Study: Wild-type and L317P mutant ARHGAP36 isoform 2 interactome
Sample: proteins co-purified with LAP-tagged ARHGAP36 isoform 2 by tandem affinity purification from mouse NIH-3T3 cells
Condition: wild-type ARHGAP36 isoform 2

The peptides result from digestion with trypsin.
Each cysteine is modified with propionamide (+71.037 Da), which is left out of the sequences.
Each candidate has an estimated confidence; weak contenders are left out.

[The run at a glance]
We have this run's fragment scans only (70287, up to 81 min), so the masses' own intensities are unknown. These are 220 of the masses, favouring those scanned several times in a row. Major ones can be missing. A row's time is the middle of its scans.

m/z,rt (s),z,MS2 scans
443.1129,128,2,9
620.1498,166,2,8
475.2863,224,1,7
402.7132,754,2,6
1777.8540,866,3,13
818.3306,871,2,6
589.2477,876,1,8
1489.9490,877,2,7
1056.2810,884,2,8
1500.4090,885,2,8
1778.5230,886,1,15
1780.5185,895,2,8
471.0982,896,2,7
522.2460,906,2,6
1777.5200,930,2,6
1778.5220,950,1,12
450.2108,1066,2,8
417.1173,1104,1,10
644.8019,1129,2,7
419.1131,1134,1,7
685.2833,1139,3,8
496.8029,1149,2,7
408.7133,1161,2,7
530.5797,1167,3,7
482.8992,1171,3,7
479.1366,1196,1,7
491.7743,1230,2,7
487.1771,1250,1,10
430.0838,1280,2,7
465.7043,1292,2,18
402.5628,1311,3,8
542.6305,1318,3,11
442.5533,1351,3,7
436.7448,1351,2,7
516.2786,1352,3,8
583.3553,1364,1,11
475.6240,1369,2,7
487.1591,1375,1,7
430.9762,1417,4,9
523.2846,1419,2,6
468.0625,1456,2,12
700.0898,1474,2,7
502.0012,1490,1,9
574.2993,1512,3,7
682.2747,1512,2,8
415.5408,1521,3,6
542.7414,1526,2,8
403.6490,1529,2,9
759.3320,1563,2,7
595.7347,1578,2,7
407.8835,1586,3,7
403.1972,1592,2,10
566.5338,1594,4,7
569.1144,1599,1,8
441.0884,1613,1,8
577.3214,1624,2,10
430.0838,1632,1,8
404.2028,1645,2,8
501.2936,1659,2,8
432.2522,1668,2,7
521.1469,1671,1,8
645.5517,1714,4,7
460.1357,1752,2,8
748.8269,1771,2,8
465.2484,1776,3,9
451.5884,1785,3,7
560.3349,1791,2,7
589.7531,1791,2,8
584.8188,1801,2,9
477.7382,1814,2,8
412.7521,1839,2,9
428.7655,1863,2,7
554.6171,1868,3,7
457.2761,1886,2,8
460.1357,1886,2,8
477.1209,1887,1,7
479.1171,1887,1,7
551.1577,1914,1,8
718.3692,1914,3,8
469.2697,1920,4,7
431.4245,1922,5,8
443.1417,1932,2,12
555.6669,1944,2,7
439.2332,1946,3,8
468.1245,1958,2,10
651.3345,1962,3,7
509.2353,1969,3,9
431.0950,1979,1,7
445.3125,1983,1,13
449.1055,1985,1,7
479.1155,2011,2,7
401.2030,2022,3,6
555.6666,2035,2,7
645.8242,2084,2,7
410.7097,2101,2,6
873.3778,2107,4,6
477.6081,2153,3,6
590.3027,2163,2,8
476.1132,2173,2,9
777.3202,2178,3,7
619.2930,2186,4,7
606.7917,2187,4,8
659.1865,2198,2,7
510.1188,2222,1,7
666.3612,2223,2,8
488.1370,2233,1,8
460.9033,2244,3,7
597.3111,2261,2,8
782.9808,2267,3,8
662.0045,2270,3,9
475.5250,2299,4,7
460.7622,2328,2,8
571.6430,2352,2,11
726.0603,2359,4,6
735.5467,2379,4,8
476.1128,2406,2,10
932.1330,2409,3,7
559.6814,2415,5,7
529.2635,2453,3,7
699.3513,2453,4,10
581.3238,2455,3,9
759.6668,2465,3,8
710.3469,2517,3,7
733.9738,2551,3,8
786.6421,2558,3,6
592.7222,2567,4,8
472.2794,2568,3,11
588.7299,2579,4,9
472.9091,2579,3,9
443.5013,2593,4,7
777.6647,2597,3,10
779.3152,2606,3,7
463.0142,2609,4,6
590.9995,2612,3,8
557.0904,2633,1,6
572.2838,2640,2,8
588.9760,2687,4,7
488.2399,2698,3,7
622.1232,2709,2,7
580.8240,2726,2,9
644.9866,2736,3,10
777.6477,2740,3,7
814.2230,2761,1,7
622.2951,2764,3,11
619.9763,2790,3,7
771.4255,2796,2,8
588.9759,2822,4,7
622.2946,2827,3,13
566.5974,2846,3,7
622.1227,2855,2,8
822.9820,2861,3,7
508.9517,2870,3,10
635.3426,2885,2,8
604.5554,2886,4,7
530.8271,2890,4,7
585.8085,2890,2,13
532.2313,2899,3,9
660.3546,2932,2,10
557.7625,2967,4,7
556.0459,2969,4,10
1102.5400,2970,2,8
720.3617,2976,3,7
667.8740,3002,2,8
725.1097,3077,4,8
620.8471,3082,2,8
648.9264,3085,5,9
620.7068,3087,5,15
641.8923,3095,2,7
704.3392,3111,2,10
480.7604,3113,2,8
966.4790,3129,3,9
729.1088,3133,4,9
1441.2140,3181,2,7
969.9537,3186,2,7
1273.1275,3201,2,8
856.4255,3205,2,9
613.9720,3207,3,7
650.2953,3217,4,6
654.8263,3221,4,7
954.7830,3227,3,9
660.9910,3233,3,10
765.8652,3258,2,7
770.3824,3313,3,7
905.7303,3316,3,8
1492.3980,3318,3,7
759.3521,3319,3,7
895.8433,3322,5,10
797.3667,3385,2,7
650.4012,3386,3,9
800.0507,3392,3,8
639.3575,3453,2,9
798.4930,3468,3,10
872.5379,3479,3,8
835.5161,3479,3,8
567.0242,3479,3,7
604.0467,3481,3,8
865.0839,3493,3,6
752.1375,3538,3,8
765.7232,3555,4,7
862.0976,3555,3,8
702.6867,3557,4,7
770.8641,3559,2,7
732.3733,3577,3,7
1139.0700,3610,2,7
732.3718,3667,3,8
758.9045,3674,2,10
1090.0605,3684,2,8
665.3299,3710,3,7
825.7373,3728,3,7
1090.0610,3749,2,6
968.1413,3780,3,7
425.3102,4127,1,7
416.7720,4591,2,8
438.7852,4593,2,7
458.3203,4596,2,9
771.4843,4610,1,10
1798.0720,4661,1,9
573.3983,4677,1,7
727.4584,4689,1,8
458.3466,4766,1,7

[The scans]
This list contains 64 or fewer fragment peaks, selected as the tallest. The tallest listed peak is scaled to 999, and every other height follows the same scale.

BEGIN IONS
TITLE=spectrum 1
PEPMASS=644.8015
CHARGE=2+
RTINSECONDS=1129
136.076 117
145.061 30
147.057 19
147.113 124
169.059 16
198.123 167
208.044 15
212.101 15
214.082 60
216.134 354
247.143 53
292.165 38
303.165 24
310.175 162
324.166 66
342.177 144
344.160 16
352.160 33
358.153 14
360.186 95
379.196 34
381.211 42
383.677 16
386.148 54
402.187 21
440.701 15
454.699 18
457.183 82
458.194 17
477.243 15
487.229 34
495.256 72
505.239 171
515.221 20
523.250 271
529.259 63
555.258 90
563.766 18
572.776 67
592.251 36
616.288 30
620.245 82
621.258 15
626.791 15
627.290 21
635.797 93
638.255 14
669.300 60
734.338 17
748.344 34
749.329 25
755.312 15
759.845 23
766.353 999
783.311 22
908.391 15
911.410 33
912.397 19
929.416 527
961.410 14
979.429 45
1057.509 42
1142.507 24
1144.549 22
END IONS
Ion assignments:
147.113 y1
310.175 y2
381.211 y3
555.258 y4
669.300 y5
766.353 y6
383.677 y6(2+)
929.416 y7
1057.509 y8
529.259 y8(2+)
1144.549 y9
572.776 y9(2+)
616.288 y10(2+)
145.061 b2
360.186 b4
523.250 b5
734.338 b7
908.391 b8
454.699 b8(2+)
979.429 b9
292.165 y2-H2O
749.329 y6-NH3
912.397 y7-NH3
563.766 y9-H2O(2+)
214.082 b3-H2O
342.177 b4-H2O
505.239 b5-H2O
961.410 b9-H2O
495.256 a5
635.797 p-H2O(2+)
198.123 internal SK-H2O
212.101 internal PN
216.134 internal SK
303.165 internal SSK
379.196 internal SKY
386.148 internal PNC
457.183 internal PNCA
620.245 internal PNCAY
136.076 imm. Y
Plausible peptides:
#1 GSSKYPNCAYK	secure
Protein: Ribonuclease pancreatic (RNASE1, P61823, Bos taurus), a common contaminant

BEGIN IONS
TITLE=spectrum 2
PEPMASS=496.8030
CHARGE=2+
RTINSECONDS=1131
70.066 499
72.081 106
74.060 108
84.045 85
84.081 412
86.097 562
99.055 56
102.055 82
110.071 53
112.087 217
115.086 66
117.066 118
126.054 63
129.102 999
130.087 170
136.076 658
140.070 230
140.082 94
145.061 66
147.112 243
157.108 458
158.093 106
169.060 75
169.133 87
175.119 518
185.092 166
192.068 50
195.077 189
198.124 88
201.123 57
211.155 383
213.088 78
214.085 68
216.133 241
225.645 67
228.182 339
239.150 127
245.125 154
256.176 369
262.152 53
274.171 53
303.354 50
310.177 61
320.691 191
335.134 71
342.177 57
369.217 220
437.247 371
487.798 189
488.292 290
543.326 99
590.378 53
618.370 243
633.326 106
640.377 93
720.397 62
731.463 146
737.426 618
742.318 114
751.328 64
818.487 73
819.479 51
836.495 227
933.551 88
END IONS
Ion assignments:
175.119 y1
262.152 y2
543.326 y5
640.377 y6
320.691 y6(2+)
737.426 y7
369.217 y7(2+)
836.495 y8
256.176 b2
225.645 b4(2+)
274.171 b5(2+)
618.370 b6
731.463 b7
818.487 b8
157.108 y1-H2O
158.093 y1-NH3
245.125 y2-NH3
720.397 y7-NH3
819.479 y8-NH3
239.150 b2-NH3
228.182 a2
590.378 a6
487.798 p-H2O(2+)
488.292 p-NH3(2+)
201.123 internal LS
70.066 imm. P
72.081 imm. V
86.097 imm. L/I
112.087 imm. R-NH3
Plausible peptides:
#1 RVPPPALSR	secure
Protein: Eukaryotic translation initiation factor 3 subunit A (Eif3a, P23116)

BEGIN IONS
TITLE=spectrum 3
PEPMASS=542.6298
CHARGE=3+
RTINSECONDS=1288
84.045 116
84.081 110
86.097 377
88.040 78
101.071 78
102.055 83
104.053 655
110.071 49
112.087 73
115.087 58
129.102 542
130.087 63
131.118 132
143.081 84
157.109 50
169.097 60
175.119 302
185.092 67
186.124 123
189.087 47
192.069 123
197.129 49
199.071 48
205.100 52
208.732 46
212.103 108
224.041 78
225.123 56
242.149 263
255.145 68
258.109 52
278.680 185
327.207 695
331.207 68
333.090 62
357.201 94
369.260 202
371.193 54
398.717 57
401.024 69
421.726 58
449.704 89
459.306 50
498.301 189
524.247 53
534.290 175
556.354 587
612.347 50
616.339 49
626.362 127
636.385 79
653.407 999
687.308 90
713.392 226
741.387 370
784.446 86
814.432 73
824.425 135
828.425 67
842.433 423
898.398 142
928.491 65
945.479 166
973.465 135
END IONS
Ion assignments:
175.119 y1
331.207 y3
459.306 y4
556.354 y5
278.680 y5(2+)
653.407 y6
327.207 y6(2+)
784.446 y7
369.260 b3
498.301 b4
626.362 b5
741.387 b6
371.193 b6(2+)
842.433 b7
973.465 b8
157.109 y1-H2O
636.385 y6-NH3
824.425 b7-H2O
713.392 a6
945.479 a8
186.124 internal KG
258.109 internal EQ
84.045 imm. E-H2O
84.081 imm. K-NH3
86.097 imm. L/I
88.040 imm. D
101.071 imm. Q
102.055 imm. E
104.053 imm. M
112.087 imm. R-NH3
Plausible peptides:
#1 RIVEQDTMPPKGVR	secure
Protein: ATP-dependent RNA helicase DDX3X (Ddx3x, Q62167) (or a close relative)

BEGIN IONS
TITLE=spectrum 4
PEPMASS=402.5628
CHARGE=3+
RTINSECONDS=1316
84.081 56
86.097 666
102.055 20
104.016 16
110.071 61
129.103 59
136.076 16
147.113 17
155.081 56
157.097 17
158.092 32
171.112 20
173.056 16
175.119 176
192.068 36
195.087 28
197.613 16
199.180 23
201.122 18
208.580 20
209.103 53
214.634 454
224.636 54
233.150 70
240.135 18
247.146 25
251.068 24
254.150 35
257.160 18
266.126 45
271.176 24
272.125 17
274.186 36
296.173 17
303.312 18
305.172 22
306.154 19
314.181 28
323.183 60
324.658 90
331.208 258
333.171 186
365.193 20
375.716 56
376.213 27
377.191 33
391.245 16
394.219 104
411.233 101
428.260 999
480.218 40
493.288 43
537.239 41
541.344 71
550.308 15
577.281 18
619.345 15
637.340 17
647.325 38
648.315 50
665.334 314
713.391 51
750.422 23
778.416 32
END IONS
Ion assignments:
175.119 y1
274.186 y2
331.208 y3
428.260 y4
214.634 y4(2+)
541.344 y5
271.176 y5(2+)
713.391 y7
323.183 b3
394.219 b4
197.613 b4(2+)
493.288 b5
247.146 b5(2+)
550.308 b6
665.334 b7
333.171 b7(2+)
778.416 b8
158.092 y1-NH3
257.160 y2-NH3
314.181 y3-NH3
411.233 y4-NH3
305.172 b3-H2O
306.154 b3-NH3
376.213 b4-H2O
377.191 b4-NH3
647.325 b7-H2O
324.658 b7-NH3(2+)
637.340 a7
750.422 a8
129.103 internal VG-CO
155.081 internal PG
157.097 internal VG
171.112 internal AV
173.056 internal GD
195.087 internal GH
209.103 internal HA
254.150 internal PGV
266.126 internal GHA
272.125 internal VGD
365.193 internal GHAV
84.081 imm. K-NH3
86.097 imm. L/I
110.071 imm. H
Plausible peptides:
#1 KGHAVGDIPGVR	secure
Protein: Small ribosomal subunit protein uS12 (Rps23, P62267)

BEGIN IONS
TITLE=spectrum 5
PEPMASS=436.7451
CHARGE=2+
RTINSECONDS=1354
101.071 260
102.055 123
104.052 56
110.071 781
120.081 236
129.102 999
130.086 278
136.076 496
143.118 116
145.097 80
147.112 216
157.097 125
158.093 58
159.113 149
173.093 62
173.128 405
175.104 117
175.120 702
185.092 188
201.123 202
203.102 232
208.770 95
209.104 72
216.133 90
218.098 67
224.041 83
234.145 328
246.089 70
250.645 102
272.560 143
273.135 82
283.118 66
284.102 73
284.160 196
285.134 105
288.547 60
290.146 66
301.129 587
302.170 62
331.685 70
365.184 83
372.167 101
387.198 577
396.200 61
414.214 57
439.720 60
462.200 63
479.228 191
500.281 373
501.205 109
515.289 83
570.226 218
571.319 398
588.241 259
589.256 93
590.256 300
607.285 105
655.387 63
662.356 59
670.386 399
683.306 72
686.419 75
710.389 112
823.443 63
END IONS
Ion assignments:
175.120 y1
290.146 y2
500.281 y4
250.645 y4(2+)
571.319 y5
670.386 y6
203.102 b2
302.170 b3
158.093 y1-NH3
185.092 b2-H2O
284.160 b3-H2O
175.104 a2
Plausible peptides:
#1 TTVAPLDR	secure
Protein: Solute carrier family 25 member 16 (Slc25a16, Q8C0K5)
Probably co-isolated: YHAESLQNMSK [z=3] - y1 147.112, y2 234.145, b2 301.129, y3 365.184, b3 372.167, y4 479.228, b4 501.205, b5 588.241, y5 607.285

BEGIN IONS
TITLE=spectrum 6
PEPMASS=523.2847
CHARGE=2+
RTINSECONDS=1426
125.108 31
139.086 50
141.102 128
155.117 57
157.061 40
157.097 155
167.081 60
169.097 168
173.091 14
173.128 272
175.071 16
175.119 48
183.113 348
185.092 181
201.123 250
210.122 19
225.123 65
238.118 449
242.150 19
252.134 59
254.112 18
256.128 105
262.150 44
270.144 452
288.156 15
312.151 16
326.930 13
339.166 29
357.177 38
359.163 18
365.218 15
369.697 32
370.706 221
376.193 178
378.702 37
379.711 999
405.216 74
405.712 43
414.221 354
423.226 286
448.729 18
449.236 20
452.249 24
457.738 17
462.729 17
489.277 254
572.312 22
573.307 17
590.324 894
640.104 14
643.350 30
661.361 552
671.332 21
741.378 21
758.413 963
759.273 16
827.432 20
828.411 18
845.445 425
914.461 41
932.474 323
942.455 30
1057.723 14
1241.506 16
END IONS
Ion assignments:
175.119 y1
262.150 y2
376.193 y3
489.277 y4
590.324 y5
661.361 y6
758.413 y7
379.711 y7(2+)
845.445 y8
423.226 y8(2+)
932.474 y9
201.123 b2
288.156 b3
359.163 y3-NH3
572.312 y5-H2O
643.350 y6-H2O
370.706 y7-H2O(2+)
827.432 y8-H2O
828.411 y8-NH3
414.221 y8-H2O(2+)
914.461 y9-H2O
457.738 y9-H2O(2+)
183.113 b2-H2O
270.144 b3-H2O
173.128 a2
141.102 internal PA-CO
157.061 internal SS-H2O
157.097 internal SP-CO
167.081 internal SP-H2O
169.097 internal PA
173.091 internal AT
175.071 internal SS
185.092 internal SP
238.118 internal SPA-H2O
256.128 internal SPA
357.177 internal SPAT
Plausible peptides:
#1 LSSPATLNSR	secure
Protein: Trypsin (P00761, Sus scrofa), a common contaminant

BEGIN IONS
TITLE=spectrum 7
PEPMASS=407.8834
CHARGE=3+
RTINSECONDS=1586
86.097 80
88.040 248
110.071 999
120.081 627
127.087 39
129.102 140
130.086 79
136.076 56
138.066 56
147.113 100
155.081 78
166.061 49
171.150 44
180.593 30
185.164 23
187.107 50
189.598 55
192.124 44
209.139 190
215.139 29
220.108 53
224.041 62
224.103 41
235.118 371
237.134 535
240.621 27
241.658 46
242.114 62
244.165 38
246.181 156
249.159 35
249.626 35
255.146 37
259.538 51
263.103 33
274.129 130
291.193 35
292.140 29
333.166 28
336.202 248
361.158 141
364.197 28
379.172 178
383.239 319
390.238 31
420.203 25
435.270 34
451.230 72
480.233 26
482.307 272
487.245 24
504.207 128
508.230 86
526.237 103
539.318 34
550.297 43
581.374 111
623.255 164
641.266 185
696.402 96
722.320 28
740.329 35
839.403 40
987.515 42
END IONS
Ion assignments:
147.113 y1
246.181 y2
383.239 y3
192.124 y3(2+)
482.307 y4
241.658 y4(2+)
581.374 y5
291.193 y5(2+)
696.402 y6
987.515 y9
235.118 b2
292.140 b3
379.172 b4
526.237 b5
641.266 b6
740.329 b7
839.403 b8
420.203 b8(2+)
129.102 y1-H2O
130.086 y1-NH3
274.129 b3-H2O
361.158 b4-H2O
508.230 b5-H2O
623.255 b6-H2O
722.320 b7-H2O
127.087 internal PG-CO
155.081 internal PG
209.139 internal VH-CO
224.103 internal PGS-H2O
237.134 internal VH
242.114 internal PGS
263.103 internal FD
336.202 internal VVH
435.270 internal VVHV
451.230 internal DVVH
504.207 internal PGSFD
88.040 imm. D
110.071 imm. H
120.081 imm. F
Plausible peptides:
#1 HPGSFDVVHVK	secure
Protein: Small ribosomal subunit protein eS4 (Rps4x, P62702)

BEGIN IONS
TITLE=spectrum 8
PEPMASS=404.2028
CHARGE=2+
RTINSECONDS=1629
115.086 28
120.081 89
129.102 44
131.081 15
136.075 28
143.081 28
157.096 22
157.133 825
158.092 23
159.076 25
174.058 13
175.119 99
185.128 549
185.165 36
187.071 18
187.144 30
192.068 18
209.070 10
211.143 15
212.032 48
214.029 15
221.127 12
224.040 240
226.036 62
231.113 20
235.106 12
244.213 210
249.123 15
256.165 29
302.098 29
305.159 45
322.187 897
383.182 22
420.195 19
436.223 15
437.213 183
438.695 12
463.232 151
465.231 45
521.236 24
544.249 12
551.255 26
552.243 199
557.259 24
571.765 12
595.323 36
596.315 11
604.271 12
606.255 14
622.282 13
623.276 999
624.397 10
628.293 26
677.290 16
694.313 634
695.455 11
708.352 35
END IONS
Ion assignments:
175.119 y1
322.187 y2
437.213 y3
552.243 y4
623.276 y5
694.313 y6
185.128 b2
256.165 b3
158.092 y1-NH3
305.159 y2-NH3
606.255 y5-NH3
677.290 y6-NH3
157.133 a2
115.086 internal AA-CO
143.081 internal AA
159.076 internal AD-CO
187.071 internal AD
302.098 internal ADD
120.081 imm. F
Plausible peptides:
#1 LAADDFR	secure
Protein: Keratin, type I cytoskeletal 10 (KRT10, P13645, Homo sapiens) (or a close relative), a common contaminant

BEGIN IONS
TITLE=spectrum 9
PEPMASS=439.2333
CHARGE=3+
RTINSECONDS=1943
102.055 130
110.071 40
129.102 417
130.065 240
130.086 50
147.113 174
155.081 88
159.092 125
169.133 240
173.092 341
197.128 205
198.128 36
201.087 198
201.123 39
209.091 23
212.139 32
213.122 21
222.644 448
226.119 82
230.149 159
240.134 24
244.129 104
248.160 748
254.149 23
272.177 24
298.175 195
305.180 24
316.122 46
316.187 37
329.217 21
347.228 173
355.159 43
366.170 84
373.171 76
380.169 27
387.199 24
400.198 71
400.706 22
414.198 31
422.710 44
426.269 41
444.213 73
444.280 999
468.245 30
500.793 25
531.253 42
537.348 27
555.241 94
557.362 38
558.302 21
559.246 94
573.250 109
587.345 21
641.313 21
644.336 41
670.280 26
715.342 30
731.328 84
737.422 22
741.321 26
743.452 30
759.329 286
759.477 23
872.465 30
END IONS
Ion assignments:
147.113 y1
248.160 y2
347.228 y3
444.280 y4
222.644 y4(2+)
557.362 y5
500.793 y8(2+)
558.302 y9(2+)
201.087 b2
573.250 b5
759.329 b6
380.169 b6(2+)
129.102 y1-H2O
130.086 y1-NH3
230.149 y2-H2O
329.217 y3-H2O
426.269 y4-H2O
555.241 b5-H2O
741.321 b6-H2O
173.092 a2
169.133 internal PV-CO
197.128 internal PV
201.123 internal VT
244.129 internal DK
298.175 internal PVT
355.159 internal EDK-H2O
373.171 internal EDK
559.246 internal DKEW
102.055 imm. E
159.092 imm. W
Plausible peptides:
#1 AEDKEWIPVTK	secure
Protein: Small ribosomal subunit protein uS5 (Rps2, P25444)

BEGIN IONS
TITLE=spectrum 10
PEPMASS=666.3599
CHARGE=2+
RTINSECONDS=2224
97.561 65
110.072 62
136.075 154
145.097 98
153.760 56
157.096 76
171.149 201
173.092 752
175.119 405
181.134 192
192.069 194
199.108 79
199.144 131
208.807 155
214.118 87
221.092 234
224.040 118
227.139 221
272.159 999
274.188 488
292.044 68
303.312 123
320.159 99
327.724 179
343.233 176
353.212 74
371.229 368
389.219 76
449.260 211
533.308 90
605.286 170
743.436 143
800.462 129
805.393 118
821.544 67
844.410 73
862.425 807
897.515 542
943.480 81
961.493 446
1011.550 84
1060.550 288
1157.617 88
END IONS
Ion assignments:
175.119 y1
274.188 y2
389.219 y3
605.286 y5
805.393 y7
862.425 y8
961.493 y9
1060.550 y10
173.092 b2
272.159 b3
371.229 b4
1157.617 b12
844.410 y8-H2O
943.480 y9-H2O
353.212 b4-H2O
145.097 a2
343.233 a4
157.096 internal VG
171.149 internal VV-CO
199.144 internal VV
Plausible peptides:
#1 TAVVVGTVTDDVR	secure
Protein: Large ribosomal subunit protein eL18 (Rpl18, P35980)
Probably co-isolated: YGVNPGPIVGTTR [z=2] - b2 221.092, b3 320.159, y7 743.436, y8 800.462, y9 897.515, y10 1011.550

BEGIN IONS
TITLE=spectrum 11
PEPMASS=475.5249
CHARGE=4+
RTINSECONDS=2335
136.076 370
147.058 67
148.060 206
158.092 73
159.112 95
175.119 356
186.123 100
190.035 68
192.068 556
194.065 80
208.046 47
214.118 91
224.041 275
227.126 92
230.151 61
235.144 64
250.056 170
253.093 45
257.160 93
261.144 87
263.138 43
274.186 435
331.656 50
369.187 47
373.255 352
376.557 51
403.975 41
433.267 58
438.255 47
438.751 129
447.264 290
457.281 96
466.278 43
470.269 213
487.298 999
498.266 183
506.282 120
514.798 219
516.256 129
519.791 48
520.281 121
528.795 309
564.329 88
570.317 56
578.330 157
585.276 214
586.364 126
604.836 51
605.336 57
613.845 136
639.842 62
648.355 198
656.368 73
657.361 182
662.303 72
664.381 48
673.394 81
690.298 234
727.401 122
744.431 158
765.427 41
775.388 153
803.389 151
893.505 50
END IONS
Ion assignments:
175.119 y1
274.186 y2
373.255 y3
487.298 y4
586.364 y5
673.394 y6
744.431 y7
230.151 b2
893.505 b8
447.264 b8(2+)
528.795 b9(2+)
578.330 b10(2+)
613.845 b11(2+)
657.361 b12(2+)
158.092 y1-NH3
257.160 y2-NH3
470.269 y4-NH3
656.368 y6-NH3
727.401 y7-NH3
438.255 b8-H2O(2+)
438.751 b8-NH3(2+)
519.791 b9-H2O(2+)
520.281 b9-NH3(2+)
604.836 b11-H2O(2+)
605.336 b11-NH3(2+)
648.355 b12-H2O(2+)
186.123 internal VN-CO
214.118 internal VN
235.144 internal YV-CO
253.093 internal DH
263.138 internal YV
136.076 imm. Y
Plausible peptides:
#1 KTKLGIDHYVASVNVVR	secure
Protein: Rho GTPase-activating protein 36 (Arhgap36, B1AUC7)

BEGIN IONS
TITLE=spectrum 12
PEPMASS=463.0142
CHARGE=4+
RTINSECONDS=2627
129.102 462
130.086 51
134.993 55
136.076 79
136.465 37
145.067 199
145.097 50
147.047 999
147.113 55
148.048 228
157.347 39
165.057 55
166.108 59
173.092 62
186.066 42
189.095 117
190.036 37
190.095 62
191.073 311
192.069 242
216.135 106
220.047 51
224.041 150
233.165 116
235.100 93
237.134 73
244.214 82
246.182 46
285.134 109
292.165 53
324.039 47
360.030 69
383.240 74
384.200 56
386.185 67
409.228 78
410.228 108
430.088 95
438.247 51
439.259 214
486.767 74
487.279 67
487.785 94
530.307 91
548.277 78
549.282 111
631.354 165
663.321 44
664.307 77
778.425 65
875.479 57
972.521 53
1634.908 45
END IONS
Ion assignments:
147.113 y1
246.182 y2
383.240 y3
530.307 y4
631.354 y5
778.425 y6
875.479 y7
438.247 y7(2+)
972.521 y8
486.767 y8(2+)
216.135 b2
487.279 b5
439.259 b8(2+)
487.785 b9(2+)
129.102 y1-H2O
130.086 y1-NH3
384.200 internal FHV
386.185 internal TFH
136.076 imm. Y
Plausible peptides:
#1 SKTAVYKVPPFTFHVK	secure
Protein: Caveolae-associated protein 1 (Cavin1, O54724)

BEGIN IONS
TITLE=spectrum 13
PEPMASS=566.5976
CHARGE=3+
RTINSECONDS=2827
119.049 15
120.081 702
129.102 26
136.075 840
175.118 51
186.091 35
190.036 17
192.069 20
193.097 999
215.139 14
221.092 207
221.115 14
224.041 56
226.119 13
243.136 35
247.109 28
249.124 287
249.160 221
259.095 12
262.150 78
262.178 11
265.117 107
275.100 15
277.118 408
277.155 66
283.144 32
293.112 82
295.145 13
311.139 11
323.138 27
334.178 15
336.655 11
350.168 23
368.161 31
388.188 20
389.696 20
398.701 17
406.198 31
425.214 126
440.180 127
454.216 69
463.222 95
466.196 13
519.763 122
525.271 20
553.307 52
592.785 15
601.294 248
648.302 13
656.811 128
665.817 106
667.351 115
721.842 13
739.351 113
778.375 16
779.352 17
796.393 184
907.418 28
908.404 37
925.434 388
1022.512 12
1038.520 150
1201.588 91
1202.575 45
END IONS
Ion assignments:
175.118 y1
262.150 y2
425.214 y3
553.307 y4
277.155 y4(2+)
667.351 y5
334.178 y5(2+)
796.393 y6
398.701 y6(2+)
925.434 y7
463.222 y7(2+)
1038.520 y8
519.763 y8(2+)
1201.588 y9
601.294 y9(2+)
665.817 y10(2+)
739.351 y11(2+)
221.092 b2
368.161 b3
778.375 y6-H2O
389.696 y6-H2O(2+)
907.418 y7-H2O
908.404 y7-NH3
454.216 y7-H2O(2+)
592.785 y9-NH3(2+)
656.811 y10-H2O(2+)
193.097 a2
249.124 internal FE-CO
265.117 internal EY-CO
275.100 internal EY-H2O
277.118 internal FE
283.144 internal YF-CO
293.112 internal EY
311.139 internal YF
388.188 internal EYI-H2O
406.198 internal EYI
440.180 internal YFE
120.081 imm. F
136.075 imm. Y
Plausible peptides:
#1 GYFEYIEENKYSR	secure
Protein: Heterogeneous nuclear ribonucleoprotein U (Hnrnpu, Q8VEK3)

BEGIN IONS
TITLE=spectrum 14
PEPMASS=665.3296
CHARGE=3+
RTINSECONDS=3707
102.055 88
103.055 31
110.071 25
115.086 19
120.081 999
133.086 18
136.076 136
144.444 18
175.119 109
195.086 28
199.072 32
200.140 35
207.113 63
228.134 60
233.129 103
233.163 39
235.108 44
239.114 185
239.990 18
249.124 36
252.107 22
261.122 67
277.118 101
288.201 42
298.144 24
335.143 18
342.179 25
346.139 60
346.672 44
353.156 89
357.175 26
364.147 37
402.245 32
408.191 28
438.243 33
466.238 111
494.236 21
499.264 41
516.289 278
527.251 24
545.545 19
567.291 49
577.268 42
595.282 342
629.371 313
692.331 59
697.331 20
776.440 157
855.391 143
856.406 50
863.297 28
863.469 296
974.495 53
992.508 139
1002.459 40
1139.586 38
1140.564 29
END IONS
Ion assignments:
175.119 y1
288.201 y2
402.245 y3
516.289 y4
629.371 y5
776.440 y6
863.469 y7
992.508 y8
1139.586 y9
239.114 b2
353.156 b3
466.238 b4
595.282 b5
298.144 b5(2+)
692.331 b6
346.672 b6(2+)
855.391 b7
1002.459 b8
499.264 y4-NH3
974.495 y8-H2O
335.143 b3-H2O
577.268 b5-H2O
438.243 a4
567.291 a5
200.140 internal NL-CO
207.113 internal SF-CO
228.134 internal NL
233.129 internal PY-CO
235.108 internal SF
249.124 internal FE-CO
252.107 internal HN
261.122 internal PY
277.118 internal FE
342.179 internal INN
346.139 internal FES-H2O
357.175 internal NLE
364.147 internal FES
408.191 internal PYF
494.236 internal HNLE
102.055 imm. E
110.071 imm. H
120.081 imm. F
136.076 imm. Y
Plausible peptides:
#1 THNLEPYFESFINNLR	secure
Protein: Keratin, type II cytoskeletal 1 (KRT1, P04264, Homo sapiens) (or a close relative), a common contaminant

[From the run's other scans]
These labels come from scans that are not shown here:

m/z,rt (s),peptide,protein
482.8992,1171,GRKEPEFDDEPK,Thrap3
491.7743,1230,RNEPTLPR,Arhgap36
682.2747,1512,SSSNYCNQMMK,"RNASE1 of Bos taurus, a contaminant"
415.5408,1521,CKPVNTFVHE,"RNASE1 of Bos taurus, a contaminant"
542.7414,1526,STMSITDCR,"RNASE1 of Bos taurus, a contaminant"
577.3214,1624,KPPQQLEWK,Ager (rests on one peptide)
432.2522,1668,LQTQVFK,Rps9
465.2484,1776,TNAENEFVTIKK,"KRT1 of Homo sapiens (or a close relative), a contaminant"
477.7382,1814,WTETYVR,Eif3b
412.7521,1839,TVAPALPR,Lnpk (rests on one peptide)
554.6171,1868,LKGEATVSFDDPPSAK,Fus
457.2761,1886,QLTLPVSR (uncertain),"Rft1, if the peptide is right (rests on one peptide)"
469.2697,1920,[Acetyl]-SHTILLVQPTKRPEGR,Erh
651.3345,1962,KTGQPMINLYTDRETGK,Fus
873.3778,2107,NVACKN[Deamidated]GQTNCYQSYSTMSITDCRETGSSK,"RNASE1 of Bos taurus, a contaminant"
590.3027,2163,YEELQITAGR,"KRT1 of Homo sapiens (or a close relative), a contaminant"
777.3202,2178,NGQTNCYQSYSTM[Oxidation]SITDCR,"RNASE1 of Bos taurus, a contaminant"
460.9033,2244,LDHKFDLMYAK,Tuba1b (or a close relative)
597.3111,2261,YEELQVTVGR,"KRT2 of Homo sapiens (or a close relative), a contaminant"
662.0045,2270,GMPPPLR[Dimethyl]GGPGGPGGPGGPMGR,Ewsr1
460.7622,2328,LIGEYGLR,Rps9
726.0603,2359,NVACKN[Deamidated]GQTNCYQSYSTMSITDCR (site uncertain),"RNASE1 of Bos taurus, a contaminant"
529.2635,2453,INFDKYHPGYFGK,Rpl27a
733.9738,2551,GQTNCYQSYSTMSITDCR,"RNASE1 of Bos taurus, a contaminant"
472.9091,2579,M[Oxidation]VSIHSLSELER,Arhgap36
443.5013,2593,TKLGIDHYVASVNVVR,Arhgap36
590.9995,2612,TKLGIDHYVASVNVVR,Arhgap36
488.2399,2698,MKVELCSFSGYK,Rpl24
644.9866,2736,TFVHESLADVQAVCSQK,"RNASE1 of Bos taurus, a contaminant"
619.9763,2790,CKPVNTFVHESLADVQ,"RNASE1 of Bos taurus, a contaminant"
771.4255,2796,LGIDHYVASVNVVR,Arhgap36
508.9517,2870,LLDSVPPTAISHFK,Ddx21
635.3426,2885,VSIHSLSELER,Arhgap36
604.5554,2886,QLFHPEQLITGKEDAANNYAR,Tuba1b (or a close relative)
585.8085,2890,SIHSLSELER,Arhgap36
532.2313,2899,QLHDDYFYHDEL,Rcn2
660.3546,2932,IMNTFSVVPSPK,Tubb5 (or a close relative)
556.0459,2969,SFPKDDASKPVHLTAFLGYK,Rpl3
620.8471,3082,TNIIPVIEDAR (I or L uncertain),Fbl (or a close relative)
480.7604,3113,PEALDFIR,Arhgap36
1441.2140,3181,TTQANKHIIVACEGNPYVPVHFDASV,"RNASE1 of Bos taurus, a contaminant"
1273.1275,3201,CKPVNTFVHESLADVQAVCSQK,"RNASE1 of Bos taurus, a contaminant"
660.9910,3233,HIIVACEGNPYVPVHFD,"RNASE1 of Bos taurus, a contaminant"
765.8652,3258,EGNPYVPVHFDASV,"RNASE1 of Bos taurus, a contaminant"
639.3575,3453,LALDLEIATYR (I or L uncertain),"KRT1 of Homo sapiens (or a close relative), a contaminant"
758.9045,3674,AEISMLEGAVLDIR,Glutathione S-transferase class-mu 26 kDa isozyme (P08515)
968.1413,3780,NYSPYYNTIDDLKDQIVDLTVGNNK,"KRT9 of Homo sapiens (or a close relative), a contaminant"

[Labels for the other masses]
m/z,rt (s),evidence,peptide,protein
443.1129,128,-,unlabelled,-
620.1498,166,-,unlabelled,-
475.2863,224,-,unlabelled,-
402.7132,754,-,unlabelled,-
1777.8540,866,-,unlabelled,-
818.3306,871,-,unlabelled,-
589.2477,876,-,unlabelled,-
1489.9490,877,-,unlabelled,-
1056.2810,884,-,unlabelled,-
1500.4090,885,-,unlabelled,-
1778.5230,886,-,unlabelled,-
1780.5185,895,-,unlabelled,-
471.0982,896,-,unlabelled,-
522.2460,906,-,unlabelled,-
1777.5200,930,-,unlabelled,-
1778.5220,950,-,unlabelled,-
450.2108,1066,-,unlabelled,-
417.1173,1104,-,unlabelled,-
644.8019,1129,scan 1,GSSKYPNCAYK,"RNASE1 of Bos taurus, a contaminant"
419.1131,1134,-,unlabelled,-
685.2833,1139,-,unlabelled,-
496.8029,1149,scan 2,RVPPPALSR,Eif3a
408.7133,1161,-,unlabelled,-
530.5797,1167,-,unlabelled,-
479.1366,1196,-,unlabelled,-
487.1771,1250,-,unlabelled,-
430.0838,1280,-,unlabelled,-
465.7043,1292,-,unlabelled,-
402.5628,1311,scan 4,KGHAVGDIPGVR,Rps23
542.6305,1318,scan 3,RIVEQDTMPPKGVR,Ddx3x (or a close relative)
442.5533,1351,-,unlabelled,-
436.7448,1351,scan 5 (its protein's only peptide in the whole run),TTVAPLDR,Slc25a16 (rests on one peptide)
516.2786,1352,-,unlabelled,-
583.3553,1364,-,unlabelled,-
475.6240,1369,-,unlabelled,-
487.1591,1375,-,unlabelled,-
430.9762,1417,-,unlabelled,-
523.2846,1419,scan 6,LSSPATLNSR,"Trypsin (P00761) of Sus scrofa, a contaminant"
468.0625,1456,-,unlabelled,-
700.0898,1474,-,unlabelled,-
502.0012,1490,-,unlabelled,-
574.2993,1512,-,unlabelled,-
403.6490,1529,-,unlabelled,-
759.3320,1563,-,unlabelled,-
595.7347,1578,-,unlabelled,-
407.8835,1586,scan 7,HPGSFDVVHVK,Rps4x
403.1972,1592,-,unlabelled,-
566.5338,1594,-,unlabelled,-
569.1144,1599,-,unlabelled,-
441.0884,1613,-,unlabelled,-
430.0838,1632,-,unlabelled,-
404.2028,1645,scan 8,LAADDFR,"KRT10 of Homo sapiens (or a close relative), a contaminant"
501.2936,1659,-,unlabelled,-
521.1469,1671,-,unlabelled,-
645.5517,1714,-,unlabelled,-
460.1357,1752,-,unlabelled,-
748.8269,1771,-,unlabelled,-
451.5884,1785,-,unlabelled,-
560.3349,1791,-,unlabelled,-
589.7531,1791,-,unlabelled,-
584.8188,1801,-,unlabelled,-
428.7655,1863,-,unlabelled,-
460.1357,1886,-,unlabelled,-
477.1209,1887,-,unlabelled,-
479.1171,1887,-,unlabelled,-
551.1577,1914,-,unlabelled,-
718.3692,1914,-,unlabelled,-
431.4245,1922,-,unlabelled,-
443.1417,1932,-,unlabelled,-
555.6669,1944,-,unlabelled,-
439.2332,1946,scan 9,AEDKEWIPVTK,Rps2
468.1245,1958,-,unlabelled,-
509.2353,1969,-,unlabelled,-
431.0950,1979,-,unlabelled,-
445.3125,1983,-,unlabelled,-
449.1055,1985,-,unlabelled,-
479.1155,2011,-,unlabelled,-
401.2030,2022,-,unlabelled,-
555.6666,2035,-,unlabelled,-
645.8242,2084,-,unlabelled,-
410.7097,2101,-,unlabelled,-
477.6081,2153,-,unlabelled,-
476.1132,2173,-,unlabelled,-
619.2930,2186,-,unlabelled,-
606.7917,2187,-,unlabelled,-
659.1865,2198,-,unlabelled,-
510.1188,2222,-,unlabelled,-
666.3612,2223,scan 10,TAVVVGTVTDDVR,Rpl18
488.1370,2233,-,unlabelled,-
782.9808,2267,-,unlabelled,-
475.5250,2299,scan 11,KTKLGIDHYVASVNVVR,Arhgap36
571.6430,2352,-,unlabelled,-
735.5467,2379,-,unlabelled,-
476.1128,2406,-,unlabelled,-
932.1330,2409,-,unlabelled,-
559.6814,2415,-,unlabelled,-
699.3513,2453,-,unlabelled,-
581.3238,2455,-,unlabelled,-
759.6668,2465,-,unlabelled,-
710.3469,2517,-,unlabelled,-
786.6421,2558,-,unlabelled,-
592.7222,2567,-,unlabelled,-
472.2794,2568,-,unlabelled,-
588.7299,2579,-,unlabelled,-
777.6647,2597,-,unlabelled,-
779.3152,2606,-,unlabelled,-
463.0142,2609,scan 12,SKTAVYKVPPFTFHVK,Cavin1
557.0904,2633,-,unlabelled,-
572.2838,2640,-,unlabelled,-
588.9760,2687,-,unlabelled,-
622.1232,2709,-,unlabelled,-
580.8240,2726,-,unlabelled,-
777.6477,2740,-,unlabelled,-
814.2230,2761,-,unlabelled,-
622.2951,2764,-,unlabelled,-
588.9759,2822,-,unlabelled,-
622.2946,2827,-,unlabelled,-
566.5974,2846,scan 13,GYFEYIEENKYSR,Hnrnpu
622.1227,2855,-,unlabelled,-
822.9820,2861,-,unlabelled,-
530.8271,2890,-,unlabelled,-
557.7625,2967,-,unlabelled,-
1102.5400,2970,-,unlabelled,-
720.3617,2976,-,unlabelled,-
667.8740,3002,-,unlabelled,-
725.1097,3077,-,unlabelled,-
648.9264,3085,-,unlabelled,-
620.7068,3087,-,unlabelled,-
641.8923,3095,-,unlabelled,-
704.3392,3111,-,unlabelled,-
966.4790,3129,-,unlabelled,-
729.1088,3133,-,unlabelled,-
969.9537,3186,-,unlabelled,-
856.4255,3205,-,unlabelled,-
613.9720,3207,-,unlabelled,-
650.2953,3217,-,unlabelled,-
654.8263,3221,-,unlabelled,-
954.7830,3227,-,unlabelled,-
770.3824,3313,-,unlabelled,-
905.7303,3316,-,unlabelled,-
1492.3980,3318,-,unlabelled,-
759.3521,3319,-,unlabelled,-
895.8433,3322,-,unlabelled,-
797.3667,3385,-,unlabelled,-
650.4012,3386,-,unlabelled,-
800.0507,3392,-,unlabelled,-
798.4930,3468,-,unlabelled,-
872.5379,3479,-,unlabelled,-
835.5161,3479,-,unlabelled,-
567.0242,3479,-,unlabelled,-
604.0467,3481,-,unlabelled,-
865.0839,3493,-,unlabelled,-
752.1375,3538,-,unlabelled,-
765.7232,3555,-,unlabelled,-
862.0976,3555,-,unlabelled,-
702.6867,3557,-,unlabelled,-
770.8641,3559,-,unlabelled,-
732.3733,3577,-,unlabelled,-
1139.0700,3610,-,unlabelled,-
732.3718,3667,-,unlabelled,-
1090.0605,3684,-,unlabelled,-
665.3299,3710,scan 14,THNLEPYFESFINNLR,"KRT1 of Homo sapiens (or a close relative), a contaminant"
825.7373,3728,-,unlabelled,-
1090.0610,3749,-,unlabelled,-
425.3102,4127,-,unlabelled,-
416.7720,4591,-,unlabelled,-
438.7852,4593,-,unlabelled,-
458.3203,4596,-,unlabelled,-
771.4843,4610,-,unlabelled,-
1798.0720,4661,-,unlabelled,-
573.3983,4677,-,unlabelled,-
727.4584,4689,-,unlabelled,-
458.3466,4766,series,"probably a PEG-type polymer or detergent, one of a series with steps of C2H4O",-

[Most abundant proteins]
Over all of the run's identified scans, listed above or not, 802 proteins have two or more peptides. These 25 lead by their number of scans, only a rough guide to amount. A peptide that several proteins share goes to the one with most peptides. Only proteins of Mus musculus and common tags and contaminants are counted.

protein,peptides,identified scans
"Ribonuclease pancreatic (RNASE1, P61823, Bos taurus), a common contaminant",96,1520
"Rho GTPase-activating protein 36 (Arhgap36, B1AUC7)",29,515
"Tubulin beta-5 chain (Tubb5, P99024)",37,200
"Keratin, type II cytoskeletal 1 (KRT1, P04264, Homo sapiens), a common contaminant",46,191
"Heterogeneous nuclear ribonucleoprotein U (Hnrnpu, Q8VEK3)",53,152
"Nucleolar RNA helicase 2 (Ddx21, Q9JIK5)",52,133
"ATP-dependent RNA helicase DDX3X (Ddx3x, Q62167)",49,131
"Keratin, type I cytoskeletal 9 (KRT9, P35527, Homo sapiens), a common contaminant",39,120
"Keratin, type I cytoskeletal 10 (KRT10, P13645, Homo sapiens), a common contaminant",43,118
"Prolyl endopeptidase-like (Prepl, Q8C167)",33,106
"Endoplasmic reticulum chaperone BiP (Hspa5, P20029)",40,101
"Keratin, type II cytoskeletal 2 epidermal (KRT2, P35908, Homo sapiens), a common contaminant",48,97
"Tubulin alpha-1B chain (Tuba1b, P05213) (or a close relative)",29,94
"Caveolae-associated protein 1 (Cavin1, O54724)",33,91
"Probable ATP-dependent RNA helicase DDX5 (Ddx5, Q61656)",41,90
"E3 ubiquitin-protein ligase UBR5 (Ubr5, Q80TP3)",52,87
"Ras GTPase-activating-like protein IQGAP1 (Iqgap1, Q9JKF1)",49,85
"Eukaryotic translation initiation factor 3 subunit A (Eif3a, P23116)",63,80
"Protein PRRC2A (Prrc2a, Q7TSC1)",41,80
"rRNA 2'-O-methyltransferase fibrillarin (Fbl, P35550)",22,70
"Thyroid hormone receptor-associated protein 3 (Thrap3, Q569Z6)",29,68
"Multifunctional protein CAD (Cad, B2RQC6)",42,65
"ATP-dependent RNA helicase A (Dhx9, O70133)",37,64
"Y-box-binding protein 1 (Ybx1, P62960)",23,62
"Reticulocalbin-2 (Rcn2, Q8BP92)",23,61